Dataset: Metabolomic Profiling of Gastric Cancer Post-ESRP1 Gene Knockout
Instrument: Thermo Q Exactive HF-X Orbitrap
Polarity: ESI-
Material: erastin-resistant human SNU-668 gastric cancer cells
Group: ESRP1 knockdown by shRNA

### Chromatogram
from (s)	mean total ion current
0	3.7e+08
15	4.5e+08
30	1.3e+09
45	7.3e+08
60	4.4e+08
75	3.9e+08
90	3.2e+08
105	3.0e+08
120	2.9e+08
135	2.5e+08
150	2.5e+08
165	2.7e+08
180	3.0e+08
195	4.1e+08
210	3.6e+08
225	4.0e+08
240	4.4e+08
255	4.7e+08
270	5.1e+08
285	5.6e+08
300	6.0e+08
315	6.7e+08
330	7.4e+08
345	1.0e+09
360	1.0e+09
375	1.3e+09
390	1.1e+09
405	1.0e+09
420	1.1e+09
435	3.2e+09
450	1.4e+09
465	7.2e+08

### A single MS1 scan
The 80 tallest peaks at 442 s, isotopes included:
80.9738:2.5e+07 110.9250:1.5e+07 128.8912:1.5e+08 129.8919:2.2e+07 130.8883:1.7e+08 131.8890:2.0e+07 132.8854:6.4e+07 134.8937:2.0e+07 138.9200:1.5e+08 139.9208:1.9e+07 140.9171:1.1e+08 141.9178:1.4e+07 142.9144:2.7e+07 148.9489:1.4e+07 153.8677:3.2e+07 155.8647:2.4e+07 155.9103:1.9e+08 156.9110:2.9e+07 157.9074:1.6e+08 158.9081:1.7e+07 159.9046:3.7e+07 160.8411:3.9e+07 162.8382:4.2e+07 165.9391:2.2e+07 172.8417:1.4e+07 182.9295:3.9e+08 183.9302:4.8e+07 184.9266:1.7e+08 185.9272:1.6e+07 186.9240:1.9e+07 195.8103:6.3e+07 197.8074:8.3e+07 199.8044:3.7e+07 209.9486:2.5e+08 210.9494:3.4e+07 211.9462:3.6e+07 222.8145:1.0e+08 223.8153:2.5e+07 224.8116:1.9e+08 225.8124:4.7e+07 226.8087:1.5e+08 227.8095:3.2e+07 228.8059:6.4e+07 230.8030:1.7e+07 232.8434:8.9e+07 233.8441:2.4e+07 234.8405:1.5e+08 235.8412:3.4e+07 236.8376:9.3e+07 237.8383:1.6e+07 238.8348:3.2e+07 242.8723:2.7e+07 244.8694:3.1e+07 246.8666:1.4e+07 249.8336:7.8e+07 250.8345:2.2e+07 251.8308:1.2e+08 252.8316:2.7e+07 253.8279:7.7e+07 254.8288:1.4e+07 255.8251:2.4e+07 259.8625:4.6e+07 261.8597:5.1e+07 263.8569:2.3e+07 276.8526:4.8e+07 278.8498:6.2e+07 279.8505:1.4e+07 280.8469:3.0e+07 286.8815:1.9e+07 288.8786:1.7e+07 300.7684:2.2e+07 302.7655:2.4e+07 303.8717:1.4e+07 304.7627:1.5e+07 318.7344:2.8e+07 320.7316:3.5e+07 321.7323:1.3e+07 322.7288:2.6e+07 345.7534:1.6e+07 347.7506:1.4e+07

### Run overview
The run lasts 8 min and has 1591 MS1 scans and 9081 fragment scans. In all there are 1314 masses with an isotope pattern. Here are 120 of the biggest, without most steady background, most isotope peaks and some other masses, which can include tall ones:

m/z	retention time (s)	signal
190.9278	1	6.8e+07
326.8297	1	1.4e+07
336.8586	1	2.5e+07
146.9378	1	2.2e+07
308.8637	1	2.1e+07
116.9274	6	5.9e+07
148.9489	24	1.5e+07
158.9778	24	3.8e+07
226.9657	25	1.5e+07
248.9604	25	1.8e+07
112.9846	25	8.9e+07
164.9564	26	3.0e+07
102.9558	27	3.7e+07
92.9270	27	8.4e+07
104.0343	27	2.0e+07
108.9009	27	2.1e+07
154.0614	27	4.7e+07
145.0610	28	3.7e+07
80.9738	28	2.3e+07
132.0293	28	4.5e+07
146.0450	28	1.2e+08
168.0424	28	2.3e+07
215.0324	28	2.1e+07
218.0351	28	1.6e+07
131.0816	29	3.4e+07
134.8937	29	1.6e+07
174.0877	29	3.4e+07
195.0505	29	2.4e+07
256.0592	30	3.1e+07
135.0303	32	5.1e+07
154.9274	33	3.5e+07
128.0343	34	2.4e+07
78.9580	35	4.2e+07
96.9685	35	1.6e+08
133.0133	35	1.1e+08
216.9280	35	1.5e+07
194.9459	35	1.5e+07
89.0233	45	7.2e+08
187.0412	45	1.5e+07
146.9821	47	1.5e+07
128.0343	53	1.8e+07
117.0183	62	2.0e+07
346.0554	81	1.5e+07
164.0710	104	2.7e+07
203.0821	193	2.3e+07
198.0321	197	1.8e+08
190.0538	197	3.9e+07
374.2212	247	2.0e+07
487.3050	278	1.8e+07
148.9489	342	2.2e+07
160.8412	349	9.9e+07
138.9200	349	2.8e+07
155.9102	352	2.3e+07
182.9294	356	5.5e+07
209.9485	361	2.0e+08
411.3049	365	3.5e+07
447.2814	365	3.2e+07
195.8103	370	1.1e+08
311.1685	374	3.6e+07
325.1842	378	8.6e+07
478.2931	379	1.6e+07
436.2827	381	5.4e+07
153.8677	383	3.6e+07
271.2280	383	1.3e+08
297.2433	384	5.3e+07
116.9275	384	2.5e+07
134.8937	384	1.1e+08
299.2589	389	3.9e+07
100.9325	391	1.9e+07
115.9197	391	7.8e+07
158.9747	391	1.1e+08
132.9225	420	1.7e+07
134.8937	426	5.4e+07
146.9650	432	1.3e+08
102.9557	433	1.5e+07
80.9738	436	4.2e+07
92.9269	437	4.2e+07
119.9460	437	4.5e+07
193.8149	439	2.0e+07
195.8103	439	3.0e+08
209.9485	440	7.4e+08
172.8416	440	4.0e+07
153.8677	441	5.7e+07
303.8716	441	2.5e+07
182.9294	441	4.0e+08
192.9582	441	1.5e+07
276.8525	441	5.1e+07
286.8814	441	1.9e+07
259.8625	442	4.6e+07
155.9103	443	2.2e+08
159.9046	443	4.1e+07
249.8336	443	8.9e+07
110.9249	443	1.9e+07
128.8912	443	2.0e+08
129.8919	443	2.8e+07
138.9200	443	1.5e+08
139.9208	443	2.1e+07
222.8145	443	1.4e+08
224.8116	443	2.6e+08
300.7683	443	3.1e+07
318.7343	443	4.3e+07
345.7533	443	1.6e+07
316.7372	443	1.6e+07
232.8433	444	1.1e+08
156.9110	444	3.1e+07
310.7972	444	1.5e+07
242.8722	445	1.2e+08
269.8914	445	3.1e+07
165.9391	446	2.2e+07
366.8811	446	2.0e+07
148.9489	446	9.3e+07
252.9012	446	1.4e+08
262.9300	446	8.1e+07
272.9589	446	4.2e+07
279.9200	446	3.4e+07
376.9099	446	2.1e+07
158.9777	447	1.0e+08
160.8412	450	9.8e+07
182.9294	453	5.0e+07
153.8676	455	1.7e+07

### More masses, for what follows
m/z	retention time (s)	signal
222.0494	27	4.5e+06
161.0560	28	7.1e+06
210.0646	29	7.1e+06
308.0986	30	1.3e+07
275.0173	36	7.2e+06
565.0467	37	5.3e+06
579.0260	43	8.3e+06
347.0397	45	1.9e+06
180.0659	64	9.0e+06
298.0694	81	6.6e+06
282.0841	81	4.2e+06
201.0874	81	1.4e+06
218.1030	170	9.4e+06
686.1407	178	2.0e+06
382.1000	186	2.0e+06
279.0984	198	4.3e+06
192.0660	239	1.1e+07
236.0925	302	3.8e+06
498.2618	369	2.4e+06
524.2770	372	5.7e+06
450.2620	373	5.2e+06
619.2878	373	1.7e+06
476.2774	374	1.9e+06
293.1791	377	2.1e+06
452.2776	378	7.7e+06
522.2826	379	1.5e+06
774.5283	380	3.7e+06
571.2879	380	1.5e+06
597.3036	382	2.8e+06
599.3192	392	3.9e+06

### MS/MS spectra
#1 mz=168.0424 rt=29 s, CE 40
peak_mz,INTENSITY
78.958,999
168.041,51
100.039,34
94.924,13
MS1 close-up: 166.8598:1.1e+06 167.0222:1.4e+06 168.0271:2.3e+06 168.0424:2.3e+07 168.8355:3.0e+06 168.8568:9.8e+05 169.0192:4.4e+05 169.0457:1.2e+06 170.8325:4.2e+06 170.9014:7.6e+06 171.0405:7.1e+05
Tentatively Demanyl phosphate, CN(C)CCOP(=O)(O)O (C4H12NO4P, [M-H]-).
Chance of each structure for C4H12NO4P [M-H]-: 67% Demanyl phosphate, CN(C)CCOP(=O)(O)O; 33% none of these
Peak assignments: 78.958 = O3P- (loss of C4H11NO); 168.041 = C4H11NO4P- (precursor)

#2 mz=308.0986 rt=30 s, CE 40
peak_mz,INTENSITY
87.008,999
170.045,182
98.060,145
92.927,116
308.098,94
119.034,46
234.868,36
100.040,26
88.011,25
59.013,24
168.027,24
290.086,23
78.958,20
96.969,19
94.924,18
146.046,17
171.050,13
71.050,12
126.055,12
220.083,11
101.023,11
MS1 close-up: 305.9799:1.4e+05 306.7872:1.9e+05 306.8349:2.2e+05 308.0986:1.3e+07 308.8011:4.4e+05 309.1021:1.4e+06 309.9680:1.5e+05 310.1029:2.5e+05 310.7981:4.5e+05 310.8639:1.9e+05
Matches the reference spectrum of N-acetylneuraminate. Formula C11H19NO9, ion [M-H]-, structure CC(=O)NC1C(O)CC(O)(C(=O)O)OC1C(O)C(O)CO. The spectrum does not separate it from Aceneuramic acid (CC(=O)NC(C(O)CC(=O)C(=O)O)C(O)C(O)C(O)CO).
Peak assignments: 59.013 = C2H3O2-; 87.008 = C3H3O3-; 98.060 = C5H8NO-; 100.040 = C4H6NO2-; 119.034 = C4H7O4- (loss of C7H11NO5); 126.055 = C6H8NO2- (loss of C5H10O7); 170.045 = C7H8NO4- (loss of C4H10O5); 308.098 = C11H18NO9- (precursor)

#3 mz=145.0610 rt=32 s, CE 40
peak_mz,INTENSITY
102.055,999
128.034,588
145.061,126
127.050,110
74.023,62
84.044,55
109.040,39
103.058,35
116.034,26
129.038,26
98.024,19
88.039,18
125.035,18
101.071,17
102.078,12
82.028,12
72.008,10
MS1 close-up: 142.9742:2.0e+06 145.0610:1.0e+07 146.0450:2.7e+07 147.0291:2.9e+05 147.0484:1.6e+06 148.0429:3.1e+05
C5H10N2O3, seen as [M-H]-; assigned to Glutamine, NC(=O)CCC(N)C(=O)O.
Chance of each structure for C5H10N2O3 [M-H]-: 90% Glutamine, NC(=O)CCC(N)C(=O)O; 10% none of these
Peak assignments: 74.023 = C2H4NO2- glycinate; 84.044 = C4H6NO- (loss of CH3NO2); 102.055 = C4H8NO2- (loss of HNCO); 127.050 = C5H7N2O2- (loss of H2O); 128.034 = C5H6NO3- (loss of NH3); 145.061 = C5H9N2O3- (precursor)

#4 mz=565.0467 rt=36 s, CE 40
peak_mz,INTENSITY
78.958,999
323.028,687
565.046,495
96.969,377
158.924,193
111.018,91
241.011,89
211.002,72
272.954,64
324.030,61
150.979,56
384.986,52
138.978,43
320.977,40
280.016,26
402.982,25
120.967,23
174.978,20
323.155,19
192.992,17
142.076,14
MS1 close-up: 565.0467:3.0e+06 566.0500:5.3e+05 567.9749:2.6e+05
Level 2: Uridine diphosphate glucose | C15H24N2O17P2 | [M-H]- | C1(O)C(COP(=O)(O)OP(=O)(O)OC2OC(CO)C(O)C(O)C2O)OC(n2ccc(=O)[nH]c2=O)C1O Stereochemistry is not determined.
Peak assignments: 78.958 = O3P-; 96.969 = H2O4P-; 111.018 = C4H3N2O2-; 150.979 = C3H4O5P-; 192.992 = C4H7N2O3P2-; 320.977 = C6H11O11P2-; 323.028 = C7H17O10P2-; 384.986 = C14H11O9P2-; 565.046 = C15H23N2O17P2- (precursor)

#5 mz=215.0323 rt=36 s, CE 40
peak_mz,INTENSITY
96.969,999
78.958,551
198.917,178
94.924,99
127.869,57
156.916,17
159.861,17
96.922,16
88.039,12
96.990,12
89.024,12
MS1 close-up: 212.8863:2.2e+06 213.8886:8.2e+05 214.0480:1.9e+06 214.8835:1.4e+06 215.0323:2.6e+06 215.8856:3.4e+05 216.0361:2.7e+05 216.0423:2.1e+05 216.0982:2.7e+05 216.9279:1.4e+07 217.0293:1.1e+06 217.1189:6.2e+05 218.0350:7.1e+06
Tentatively 2-C-Methylerythritol 4-phosphate, CC(O)(CO)C(O)COP(=O)(O)O (C5H13O7P, [M-H]-). Likely class: Organic phosphoric acids and derivatives.
Chance of each structure for C5H13O7P [M-H]-: 56% 2-C-Methylerythritol 4-phosphate, CC(O)(CO)C(O)COP(=O)(O)O; 3% [(3S,4R)-3,4,5-trihydroxypentyl] dihydrogen phosphate, O=P(O)(O)OCCC(O)C(O)CO (in silico); 41% none of these
Peak assignments: 78.958 = O3P- (loss of C5H12O4); 96.969 = H2O4P- (loss of C5H10O3)

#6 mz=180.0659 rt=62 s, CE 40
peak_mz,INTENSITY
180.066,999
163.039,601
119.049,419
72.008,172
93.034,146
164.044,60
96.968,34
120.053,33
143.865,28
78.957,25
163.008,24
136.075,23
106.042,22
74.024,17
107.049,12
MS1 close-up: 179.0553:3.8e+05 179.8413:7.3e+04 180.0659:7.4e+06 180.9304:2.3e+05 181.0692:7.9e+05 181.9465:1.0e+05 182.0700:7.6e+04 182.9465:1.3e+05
[M-H]-, C9H11NO3, NC(Cc1ccc(O)cc1)C(=O)O, Tyrosine [level 2].
Peak assignments: 72.008 = C2H2NO2- (loss of C7H8O); 74.024 = C2H4NO2- glycinate; 93.034 = C6H5O- (loss of C3H5NO2); 107.049 = C7H7O- (loss of C2H3NO2); 119.049 = C8H7O- (loss of CH3NO2); 136.075 = C8H10NO- (loss of CO2); 163.039 = C9H7O3- (loss of NH3); 180.066 = C9H10NO3- (precursor)

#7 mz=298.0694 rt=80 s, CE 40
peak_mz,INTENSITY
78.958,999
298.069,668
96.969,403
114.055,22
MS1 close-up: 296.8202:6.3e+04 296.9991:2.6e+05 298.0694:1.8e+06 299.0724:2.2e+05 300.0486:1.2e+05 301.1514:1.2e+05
Tentatively O=C(O)C1CCCN1CC(O)C(O)COP(=O)(O)O (C9H18NO8P, [M-H]-).
Chance of each structure for C9H18NO8P [M-H]-: 60% O=C(O)C1CCCN1CC(O)C(O)COP(=O)(O)O; 3% Phosphopantothenic acid, CC(C)(COP(=O)(O)O)C(O)C(=O)NCCC(=O)O; 37% none of these
Peak assignments: 78.958 = O3P-; 96.969 = H2O4P-; 298.069 = C9H17NO8P- (precursor)

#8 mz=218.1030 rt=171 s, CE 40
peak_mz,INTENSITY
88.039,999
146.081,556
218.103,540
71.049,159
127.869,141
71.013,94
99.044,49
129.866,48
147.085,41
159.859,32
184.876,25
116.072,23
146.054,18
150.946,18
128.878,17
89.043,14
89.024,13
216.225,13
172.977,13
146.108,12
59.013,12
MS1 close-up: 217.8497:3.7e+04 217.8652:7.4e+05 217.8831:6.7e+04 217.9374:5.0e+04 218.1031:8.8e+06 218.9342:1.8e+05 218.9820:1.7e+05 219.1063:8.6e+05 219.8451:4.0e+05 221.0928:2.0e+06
Level 2: pantothenic acid | C9H17NO5 | [M-H]- | CC(C)(CO)C(O)C(=O)NCCC(=O)O No standard was run, so an isomer is possible.
Peak assignments: 59.013 = C2H3O2- acetate or sugar cross-ring ion; 71.013 = C3H3O2- (loss of C6H13NO3); 71.049 = C4H7O- (loss of C5H9NO4); 88.039 = C3H6NO2- (loss of C6H10O3); 99.044 = C5H7O2- (loss of C4H9NO3); 116.072 = C5H10NO2- (loss of C4H6O3); 146.081 = C6H12NO3- (loss of C3H4O2); 218.103 = C9H16NO5- (precursor)

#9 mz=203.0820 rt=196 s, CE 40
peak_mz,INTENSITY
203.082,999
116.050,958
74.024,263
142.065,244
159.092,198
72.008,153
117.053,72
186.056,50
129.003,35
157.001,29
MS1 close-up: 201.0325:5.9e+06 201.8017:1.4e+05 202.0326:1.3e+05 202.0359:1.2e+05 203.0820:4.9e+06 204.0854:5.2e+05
Putatively Tryptophan (C11H12N2O2, [M-H]-): NC(Cc1c[nH]c2ccccc12)C(=O)O Regioisomers cannot be ruled out by MS2.
Peak assignments: 72.008 = C2H2NO2- (loss of C9H9N); 74.024 = C2H4NO2- glycinate; 116.050 = C8H6N- (loss of C3H5NO2); 142.065 = C10H8N- (loss of CH3NO2); 159.092 = C10H11N2- (loss of CO2); 203.082 = C11H11N2O2- (precursor)

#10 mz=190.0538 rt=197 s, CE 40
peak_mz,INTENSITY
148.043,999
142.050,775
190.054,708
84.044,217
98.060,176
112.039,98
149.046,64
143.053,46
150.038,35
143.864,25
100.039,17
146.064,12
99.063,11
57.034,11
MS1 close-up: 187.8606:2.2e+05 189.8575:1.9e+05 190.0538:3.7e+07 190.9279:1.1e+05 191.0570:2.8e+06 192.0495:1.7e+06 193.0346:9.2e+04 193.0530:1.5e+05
[M-H]- of N-acetyl-dl-methionine (C7H13NO3S); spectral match. CSCCC(NC(C)=O)C(=O)O Regioisomers cannot be ruled out by MS2.
Peak assignments: 84.044 = C4H6NO- (loss of C3H6O2S); 98.060 = C5H8NO- (loss of C2H4O2S); 100.039 = C4H6NO2- (loss of C3H6OS); 112.039 = C5H6NO2- (loss of C2H6OS); 142.050 = C6H8NO3- (loss of CH4S); 146.064 = C6H12NOS- (loss of CO2); 148.043 = C5H10NO2S- (loss of C2H2O); 190.054 = C7H12NO3S- (precursor)

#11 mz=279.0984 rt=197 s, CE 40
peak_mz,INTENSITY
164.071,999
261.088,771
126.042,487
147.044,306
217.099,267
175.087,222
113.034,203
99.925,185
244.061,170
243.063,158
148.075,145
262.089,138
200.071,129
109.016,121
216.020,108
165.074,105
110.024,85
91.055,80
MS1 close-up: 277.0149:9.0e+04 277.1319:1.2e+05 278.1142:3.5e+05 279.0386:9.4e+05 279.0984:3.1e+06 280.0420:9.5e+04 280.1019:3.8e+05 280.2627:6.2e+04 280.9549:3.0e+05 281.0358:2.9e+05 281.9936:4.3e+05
Putatively Asp-Phe (C13H16N2O5, [M-H]-): NC(CC(=O)O)C(=O)NC(Cc1ccccc1)C(=O)O.
Peak assignments: 91.055 = C7H7- (loss of C6H8N2O5); 109.016 = C5H3NO2-•; 113.034 = C4H5N2O2- (loss of C9H10O3); 126.042 = C5H6N2O2-•; 147.044 = C9H7O2- (loss of C4H8N2O3); 148.075 = C9H10NO- (loss of C4H5NO4); 164.071 = C9H10NO2- (loss of C4H5NO3); 175.087 = C10H11N2O- (loss of C3H4O4); 200.071 = C12H10NO2- (loss of CH5NO3); 244.061 = C13H10NO4- (loss of H2O + NH3)

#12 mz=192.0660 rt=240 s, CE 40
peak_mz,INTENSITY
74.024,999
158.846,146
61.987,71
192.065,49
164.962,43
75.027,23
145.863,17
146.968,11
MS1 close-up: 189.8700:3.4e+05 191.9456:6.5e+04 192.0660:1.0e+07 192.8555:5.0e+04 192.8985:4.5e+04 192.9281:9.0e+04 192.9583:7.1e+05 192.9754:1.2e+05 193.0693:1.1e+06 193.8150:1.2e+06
C10H11NO3, seen as [M-H]-; assigned to Phenylacetylglycine, O=C(O)CNC(=O)Cc1ccccc1. Likely class: Carboxylic acids and derivatives.
Chance of each structure for C10H11NO3 [M-H]-: 98% Phenylacetylglycine, O=C(O)CNC(=O)Cc1ccccc1; 2% none of these
Peak assignments: 74.024 = C2H4NO2- glycinate; 192.065 = C10H10NO3- (precursor)

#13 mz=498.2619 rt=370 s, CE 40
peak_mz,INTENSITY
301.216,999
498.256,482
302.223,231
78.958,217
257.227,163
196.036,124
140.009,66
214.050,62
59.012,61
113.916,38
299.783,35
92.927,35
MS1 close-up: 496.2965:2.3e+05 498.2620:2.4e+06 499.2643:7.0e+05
Level 3: LPE 20:5 | C25H42NO7P | [M-H]-. Double-bond position and branching are not determined.
Peak assignments: 78.958 = O3P-; 196.036 = C5H11NO5P-; 214.050 = C12H8NO3-; 257.227 = C19H29-; 301.216 = C20H29O2- (loss of C5H12NO5P); 498.256 = C25H41NO7P- (precursor)

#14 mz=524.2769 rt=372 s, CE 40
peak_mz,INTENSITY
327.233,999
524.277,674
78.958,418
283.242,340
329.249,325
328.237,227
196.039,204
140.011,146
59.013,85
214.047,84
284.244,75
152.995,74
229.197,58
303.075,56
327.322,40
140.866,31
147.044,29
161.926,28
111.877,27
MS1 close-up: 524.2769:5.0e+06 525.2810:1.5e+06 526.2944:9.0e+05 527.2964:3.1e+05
Fragments are those of a lysophosphatidylethanolamine. Mass fits LPE 22:6, C27H44NO7P, as [M-H]-.
Peak assignments: 59.013 = C2H3O2-; 78.958 = O3P-; 140.011 = C2H7NO4P-; 152.995 = C3H6O5P-; 214.047 = C5H13NO6P-; 283.242 = C21H31-; 524.277 = C27H43NO7P- (precursor)

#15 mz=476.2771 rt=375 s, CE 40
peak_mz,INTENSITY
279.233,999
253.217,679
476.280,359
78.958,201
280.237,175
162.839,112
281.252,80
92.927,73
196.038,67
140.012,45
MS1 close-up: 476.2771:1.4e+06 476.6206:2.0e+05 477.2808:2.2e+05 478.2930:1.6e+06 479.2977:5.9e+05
Fragments are those of a lysophosphatidylethanolamine. Mass fits LPE 18:2, C23H44NO7P, as [M-H]-.
Peak assignments: 78.958 = O3P-; 140.012 = C2H7NO4P-; 196.038 = C5H11NO5P-; 476.280 = C23H43NO7P- (precursor)

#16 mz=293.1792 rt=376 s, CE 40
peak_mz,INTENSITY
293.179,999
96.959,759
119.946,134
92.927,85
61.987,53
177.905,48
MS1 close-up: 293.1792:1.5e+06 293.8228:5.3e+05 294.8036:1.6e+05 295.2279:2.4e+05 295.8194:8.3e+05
Tentatively sodium-tetradecyl-sulfate, CCCCC(CC)CCC(CC(C)C)OS(=O)(=O)O or a related isomer (C14H30O4S, [M-H]-).
Peak assignments: 96.959 = HO4S- (loss of C14H28); 293.179 = C14H29O4S- (precursor)

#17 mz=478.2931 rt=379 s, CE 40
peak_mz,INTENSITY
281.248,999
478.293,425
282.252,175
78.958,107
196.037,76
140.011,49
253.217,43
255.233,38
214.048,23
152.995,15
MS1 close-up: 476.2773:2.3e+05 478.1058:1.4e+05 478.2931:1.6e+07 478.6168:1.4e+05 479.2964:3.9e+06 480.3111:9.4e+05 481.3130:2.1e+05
[M-H]- of LPE 18:1, C23H46NO7P (rule-based lipid annotation). Double-bond position and branching are not determined.
Peak assignments: 78.958 = O3P-; 140.011 = C2H7NO4P-; 196.037 = C5H11NO5P-; 478.293 = C23H45NO7P- (precursor)

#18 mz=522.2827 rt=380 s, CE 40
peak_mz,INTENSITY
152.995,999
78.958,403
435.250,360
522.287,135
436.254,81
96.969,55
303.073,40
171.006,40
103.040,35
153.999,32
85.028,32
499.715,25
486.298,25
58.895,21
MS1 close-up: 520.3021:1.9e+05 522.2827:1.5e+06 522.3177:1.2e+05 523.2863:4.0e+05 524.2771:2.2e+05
Lipid LPS 18:1 (C24H46NO9P, [M-H]-), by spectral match.
Peak assignments: 78.958 = O3P-; 96.969 = H2O4P-; 152.995 = C3H6O5P-; 171.006 = C3H8O6P-; 435.250 = C21H40O7P- (loss of C3H5NO2)

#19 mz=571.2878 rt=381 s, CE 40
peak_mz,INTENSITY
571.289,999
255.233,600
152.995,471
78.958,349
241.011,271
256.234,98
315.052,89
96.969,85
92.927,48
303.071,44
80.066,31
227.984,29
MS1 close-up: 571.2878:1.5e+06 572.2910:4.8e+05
Fragments are those of a lysophosphatidylinositol. Mass fits LPI 16:0, C25H49O12P, as [M-H]-. The spectrum gives chain length, not branching or attachment site.
Peak assignments: 78.958 = O3P-; 96.969 = H2O4P-; 152.995 = C3H6O5P-; 241.011 = C6H10O8P-; 303.071 = C12H15O9-; 571.289 = C25H48O12P- (precursor)

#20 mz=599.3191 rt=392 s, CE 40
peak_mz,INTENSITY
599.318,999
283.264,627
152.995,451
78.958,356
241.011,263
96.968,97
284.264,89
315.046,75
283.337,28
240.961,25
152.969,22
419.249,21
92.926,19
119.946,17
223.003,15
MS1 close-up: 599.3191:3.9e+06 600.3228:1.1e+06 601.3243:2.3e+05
Fragments are those of a lysophosphatidylinositol. Mass fits LPI 18:0, C27H53O12P, as [M-H]-.
Peak assignments: 78.958 = O3P-; 96.968 = H2O4P-; 152.995 = C3H6O5P-; 241.011 = C6H10O8P-; 315.046 = C9H16O10P-; 599.318 = C27H52O12P- (precursor)

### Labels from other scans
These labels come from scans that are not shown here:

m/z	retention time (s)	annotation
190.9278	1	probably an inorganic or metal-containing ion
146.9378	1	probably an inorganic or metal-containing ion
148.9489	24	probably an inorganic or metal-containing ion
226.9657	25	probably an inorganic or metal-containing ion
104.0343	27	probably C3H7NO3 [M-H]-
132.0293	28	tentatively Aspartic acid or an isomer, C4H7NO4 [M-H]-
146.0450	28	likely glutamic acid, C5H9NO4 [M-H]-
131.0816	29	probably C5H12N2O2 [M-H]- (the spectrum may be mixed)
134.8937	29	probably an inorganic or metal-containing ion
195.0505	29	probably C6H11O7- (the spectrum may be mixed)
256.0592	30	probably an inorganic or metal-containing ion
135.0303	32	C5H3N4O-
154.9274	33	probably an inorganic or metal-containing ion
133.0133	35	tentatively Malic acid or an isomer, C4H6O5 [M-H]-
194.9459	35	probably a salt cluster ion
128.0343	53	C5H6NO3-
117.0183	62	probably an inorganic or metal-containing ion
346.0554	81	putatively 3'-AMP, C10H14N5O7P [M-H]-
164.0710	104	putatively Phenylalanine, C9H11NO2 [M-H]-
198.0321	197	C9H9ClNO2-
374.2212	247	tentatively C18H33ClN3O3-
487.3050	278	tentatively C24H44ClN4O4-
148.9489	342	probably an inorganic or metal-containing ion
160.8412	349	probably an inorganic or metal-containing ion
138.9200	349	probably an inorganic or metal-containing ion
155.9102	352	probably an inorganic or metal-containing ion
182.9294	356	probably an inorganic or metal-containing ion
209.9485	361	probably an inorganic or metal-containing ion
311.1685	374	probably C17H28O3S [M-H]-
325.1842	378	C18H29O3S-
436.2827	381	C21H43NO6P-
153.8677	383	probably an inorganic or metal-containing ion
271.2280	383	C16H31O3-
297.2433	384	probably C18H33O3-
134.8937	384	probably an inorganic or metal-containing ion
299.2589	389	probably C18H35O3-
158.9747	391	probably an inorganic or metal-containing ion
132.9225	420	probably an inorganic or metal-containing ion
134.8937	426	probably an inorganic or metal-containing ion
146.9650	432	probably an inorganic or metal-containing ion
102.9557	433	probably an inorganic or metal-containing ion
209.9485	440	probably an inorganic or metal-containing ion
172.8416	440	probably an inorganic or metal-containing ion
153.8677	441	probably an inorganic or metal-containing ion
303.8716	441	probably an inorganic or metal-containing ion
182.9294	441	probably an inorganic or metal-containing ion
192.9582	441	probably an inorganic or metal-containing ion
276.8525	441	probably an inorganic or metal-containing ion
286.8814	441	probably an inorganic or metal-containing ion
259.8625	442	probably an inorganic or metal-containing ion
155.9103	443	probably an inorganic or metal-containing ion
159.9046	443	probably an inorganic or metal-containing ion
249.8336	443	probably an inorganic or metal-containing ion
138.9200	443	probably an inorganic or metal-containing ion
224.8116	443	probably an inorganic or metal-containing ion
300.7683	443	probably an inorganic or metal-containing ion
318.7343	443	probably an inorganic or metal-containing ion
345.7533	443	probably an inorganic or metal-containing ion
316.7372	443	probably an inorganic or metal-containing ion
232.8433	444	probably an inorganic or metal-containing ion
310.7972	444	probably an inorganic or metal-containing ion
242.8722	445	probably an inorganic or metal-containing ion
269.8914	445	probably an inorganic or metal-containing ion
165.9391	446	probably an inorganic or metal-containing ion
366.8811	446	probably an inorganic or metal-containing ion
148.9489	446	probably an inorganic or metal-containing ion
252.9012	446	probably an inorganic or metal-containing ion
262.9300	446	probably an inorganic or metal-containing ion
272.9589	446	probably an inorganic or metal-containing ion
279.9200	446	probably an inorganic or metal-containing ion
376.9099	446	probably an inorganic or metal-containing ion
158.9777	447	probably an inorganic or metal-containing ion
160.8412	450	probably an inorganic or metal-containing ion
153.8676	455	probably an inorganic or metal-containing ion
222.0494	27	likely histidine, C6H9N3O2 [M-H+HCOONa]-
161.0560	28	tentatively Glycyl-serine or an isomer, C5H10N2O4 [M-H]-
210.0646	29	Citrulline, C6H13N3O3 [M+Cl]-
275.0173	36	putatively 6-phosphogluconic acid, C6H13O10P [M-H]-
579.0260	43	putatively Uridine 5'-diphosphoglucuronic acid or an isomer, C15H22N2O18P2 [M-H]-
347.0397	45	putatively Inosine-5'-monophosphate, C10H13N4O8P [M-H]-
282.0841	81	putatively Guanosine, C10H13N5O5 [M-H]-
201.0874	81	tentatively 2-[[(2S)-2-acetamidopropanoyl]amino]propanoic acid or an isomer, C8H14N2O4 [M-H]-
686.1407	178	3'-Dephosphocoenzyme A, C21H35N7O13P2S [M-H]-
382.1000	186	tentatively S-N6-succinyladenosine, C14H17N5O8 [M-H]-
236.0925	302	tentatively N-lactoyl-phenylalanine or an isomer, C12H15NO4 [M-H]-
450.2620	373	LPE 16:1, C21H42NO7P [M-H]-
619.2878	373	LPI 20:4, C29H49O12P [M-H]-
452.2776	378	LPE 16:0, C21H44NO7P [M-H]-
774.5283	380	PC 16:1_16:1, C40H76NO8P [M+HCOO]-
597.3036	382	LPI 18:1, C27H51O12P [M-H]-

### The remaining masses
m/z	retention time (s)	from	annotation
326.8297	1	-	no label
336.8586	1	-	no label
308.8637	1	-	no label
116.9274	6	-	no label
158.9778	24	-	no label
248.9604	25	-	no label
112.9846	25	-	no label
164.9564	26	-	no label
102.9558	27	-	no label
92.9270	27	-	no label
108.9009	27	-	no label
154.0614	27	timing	probably [M-H]- of the molecule that gives 222.0494 (likely histidine)
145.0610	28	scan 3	Glutamine, C5H10N2O3 [M-H]-
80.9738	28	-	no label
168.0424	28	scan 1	tentatively Demanyl phosphate, C4H12NO4P [M-H]-
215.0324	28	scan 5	tentatively 2-C-Methylerythritol 4-phosphate, C5H13O7P [M-H]-
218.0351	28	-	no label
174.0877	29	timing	probably [M-H]- of the molecule that gives 210.0646 (Citrulline)
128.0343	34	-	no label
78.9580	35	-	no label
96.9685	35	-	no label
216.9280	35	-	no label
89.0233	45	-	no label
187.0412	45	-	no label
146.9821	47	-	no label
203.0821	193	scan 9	putatively Tryptophan, C11H12N2O2 [M-H]-
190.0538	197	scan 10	putatively N-acetyl-dl-methionine, C7H13NO3S [M-H]-
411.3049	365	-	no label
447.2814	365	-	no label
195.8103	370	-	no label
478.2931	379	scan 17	LPE 18:1, C23H46NO7P [M-H]-
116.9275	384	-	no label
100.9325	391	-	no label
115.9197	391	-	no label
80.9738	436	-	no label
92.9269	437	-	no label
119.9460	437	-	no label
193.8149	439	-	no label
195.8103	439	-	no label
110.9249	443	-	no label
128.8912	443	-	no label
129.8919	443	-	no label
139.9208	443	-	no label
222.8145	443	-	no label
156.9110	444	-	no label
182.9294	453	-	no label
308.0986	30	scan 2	putatively N-acetylneuraminate or an isomer, C11H19NO9 [M-H]-
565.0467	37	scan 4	putatively Uridine diphosphate glucose or an isomer, C15H24N2O17P2 [M-H]-
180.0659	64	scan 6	putatively Tyrosine, C9H11NO3 [M-H]-
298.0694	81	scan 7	tentatively O=C(O)C1CCCN1CC(O)C(O)COP(=O)(O)O, C9H18NO8P [M-H]-
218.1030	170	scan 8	putatively pantothenic acid, C9H17NO5 [M-H]-
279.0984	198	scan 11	putatively Asp-Phe, C13H16N2O5 [M-H]-
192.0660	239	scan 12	Phenylacetylglycine, C10H11NO3 [M-H]-
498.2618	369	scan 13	LPE 20:5, C25H42NO7P [M-H]-
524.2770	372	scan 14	LPE 22:6, C27H44NO7P [M-H]-
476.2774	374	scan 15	LPE 18:2, C23H44NO7P [M-H]-
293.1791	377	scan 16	tentatively sodium-tetradecyl-sulfate or an isomer, C14H30O4S [M-H]-, usually a lab contaminant
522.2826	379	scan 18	putatively LPS 18:1, C24H46NO9P [M-H]-
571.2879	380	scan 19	LPI 16:0, C25H49O12P [M-H]-
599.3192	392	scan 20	LPI 18:0, C27H53O12P [M-H]-

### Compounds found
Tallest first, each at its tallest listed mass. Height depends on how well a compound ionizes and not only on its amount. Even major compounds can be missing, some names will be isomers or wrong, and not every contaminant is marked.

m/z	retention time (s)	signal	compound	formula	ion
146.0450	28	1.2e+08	likely glutamic acid	C5H9NO4	[M-H]-
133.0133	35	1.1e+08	tentatively Malic acid or an isomer	C4H6O5	[M-H]-
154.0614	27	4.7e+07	likely histidine	C6H9N3O2	probably [M-H]-
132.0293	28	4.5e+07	tentatively Aspartic acid or an isomer	C4H7NO4	[M-H]-
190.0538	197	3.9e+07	putatively N-acetyl-dl-methionine	C7H13NO3S	[M-H]-
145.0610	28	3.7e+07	Glutamine	C5H10N2O3	[M-H]-
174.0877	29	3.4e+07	Citrulline	C6H13N3O3	probably [M-H]-
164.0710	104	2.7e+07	putatively Phenylalanine	C9H11NO2	[M-H]-
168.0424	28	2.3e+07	tentatively Demanyl phosphate	C4H12NO4P	[M-H]-
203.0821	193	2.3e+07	putatively Tryptophan	C11H12N2O2	[M-H]-
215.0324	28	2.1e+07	tentatively 2-C-Methylerythritol 4-phosphate	C5H13O7P	[M-H]-
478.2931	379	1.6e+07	LPE 18:1	C23H46NO7P	[M-H]-
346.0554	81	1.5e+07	putatively 3'-AMP	C10H14N5O7P	[M-H]-
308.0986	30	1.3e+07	putatively N-acetylneuraminate or an isomer	C11H19NO9	[M-H]-
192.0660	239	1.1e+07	Phenylacetylglycine	C10H11NO3	[M-H]-
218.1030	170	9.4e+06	putatively pantothenic acid	C9H17NO5	[M-H]-
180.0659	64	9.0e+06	putatively Tyrosine	C9H11NO3	[M-H]-
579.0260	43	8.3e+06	putatively Uridine 5'-diphosphoglucuronic acid or an isomer	C15H22N2O18P2	[M-H]-
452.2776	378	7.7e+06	LPE 16:0	C21H44NO7P	[M-H]-
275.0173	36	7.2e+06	putatively 6-phosphogluconic acid	C6H13O10P	[M-H]-
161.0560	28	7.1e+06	tentatively Glycyl-serine or an isomer	C5H10N2O4	[M-H]-
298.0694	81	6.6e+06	tentatively O=C(O)C1CCCN1CC(O)C(O)COP(=O)(O)O	C9H18NO8P	[M-H]-
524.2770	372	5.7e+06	LPE 22:6	C27H44NO7P	[M-H]-
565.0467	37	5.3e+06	putatively Uridine diphosphate glucose or an isomer	C15H24N2O17P2	[M-H]-
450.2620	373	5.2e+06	LPE 16:1	C21H42NO7P	[M-H]-
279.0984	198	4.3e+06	putatively Asp-Phe	C13H16N2O5	[M-H]-
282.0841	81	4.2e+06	putatively Guanosine	C10H13N5O5	[M-H]-
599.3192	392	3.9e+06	LPI 18:0	C27H53O12P	[M-H]-
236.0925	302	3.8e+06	tentatively N-lactoyl-phenylalanine or an isomer	C12H15NO4	[M-H]-
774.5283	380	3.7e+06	PC 16:1_16:1	C40H76NO8P	[M+HCOO]-
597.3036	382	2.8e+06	LPI 18:1	C27H51O12P	[M-H]-
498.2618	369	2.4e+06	LPE 20:5	C25H42NO7P	[M-H]-
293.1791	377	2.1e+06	tentatively sodium-tetradecyl-sulfate or an isomer, usually a lab contaminant	C14H30O4S	[M-H]-
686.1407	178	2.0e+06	3'-Dephosphocoenzyme A	C21H35N7O13P2S	[M-H]-
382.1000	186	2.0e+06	tentatively S-N6-succinyladenosine	C14H17N5O8	[M-H]-
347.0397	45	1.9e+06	putatively Inosine-5'-monophosphate	C10H13N4O8P	[M-H]-
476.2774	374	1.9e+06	LPE 18:2	C23H44NO7P	[M-H]-
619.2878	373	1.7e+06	LPI 20:4	C29H49O12P	[M-H]-
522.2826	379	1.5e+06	putatively LPS 18:1	C24H46NO9P	[M-H]-
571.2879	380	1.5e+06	LPI 16:0	C25H49O12P	[M-H]-
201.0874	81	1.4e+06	tentatively 2-[[(2S)-2-acetamidopropanoyl]amino]propanoic acid or an isomer	C8H14N2O4	[M-H]-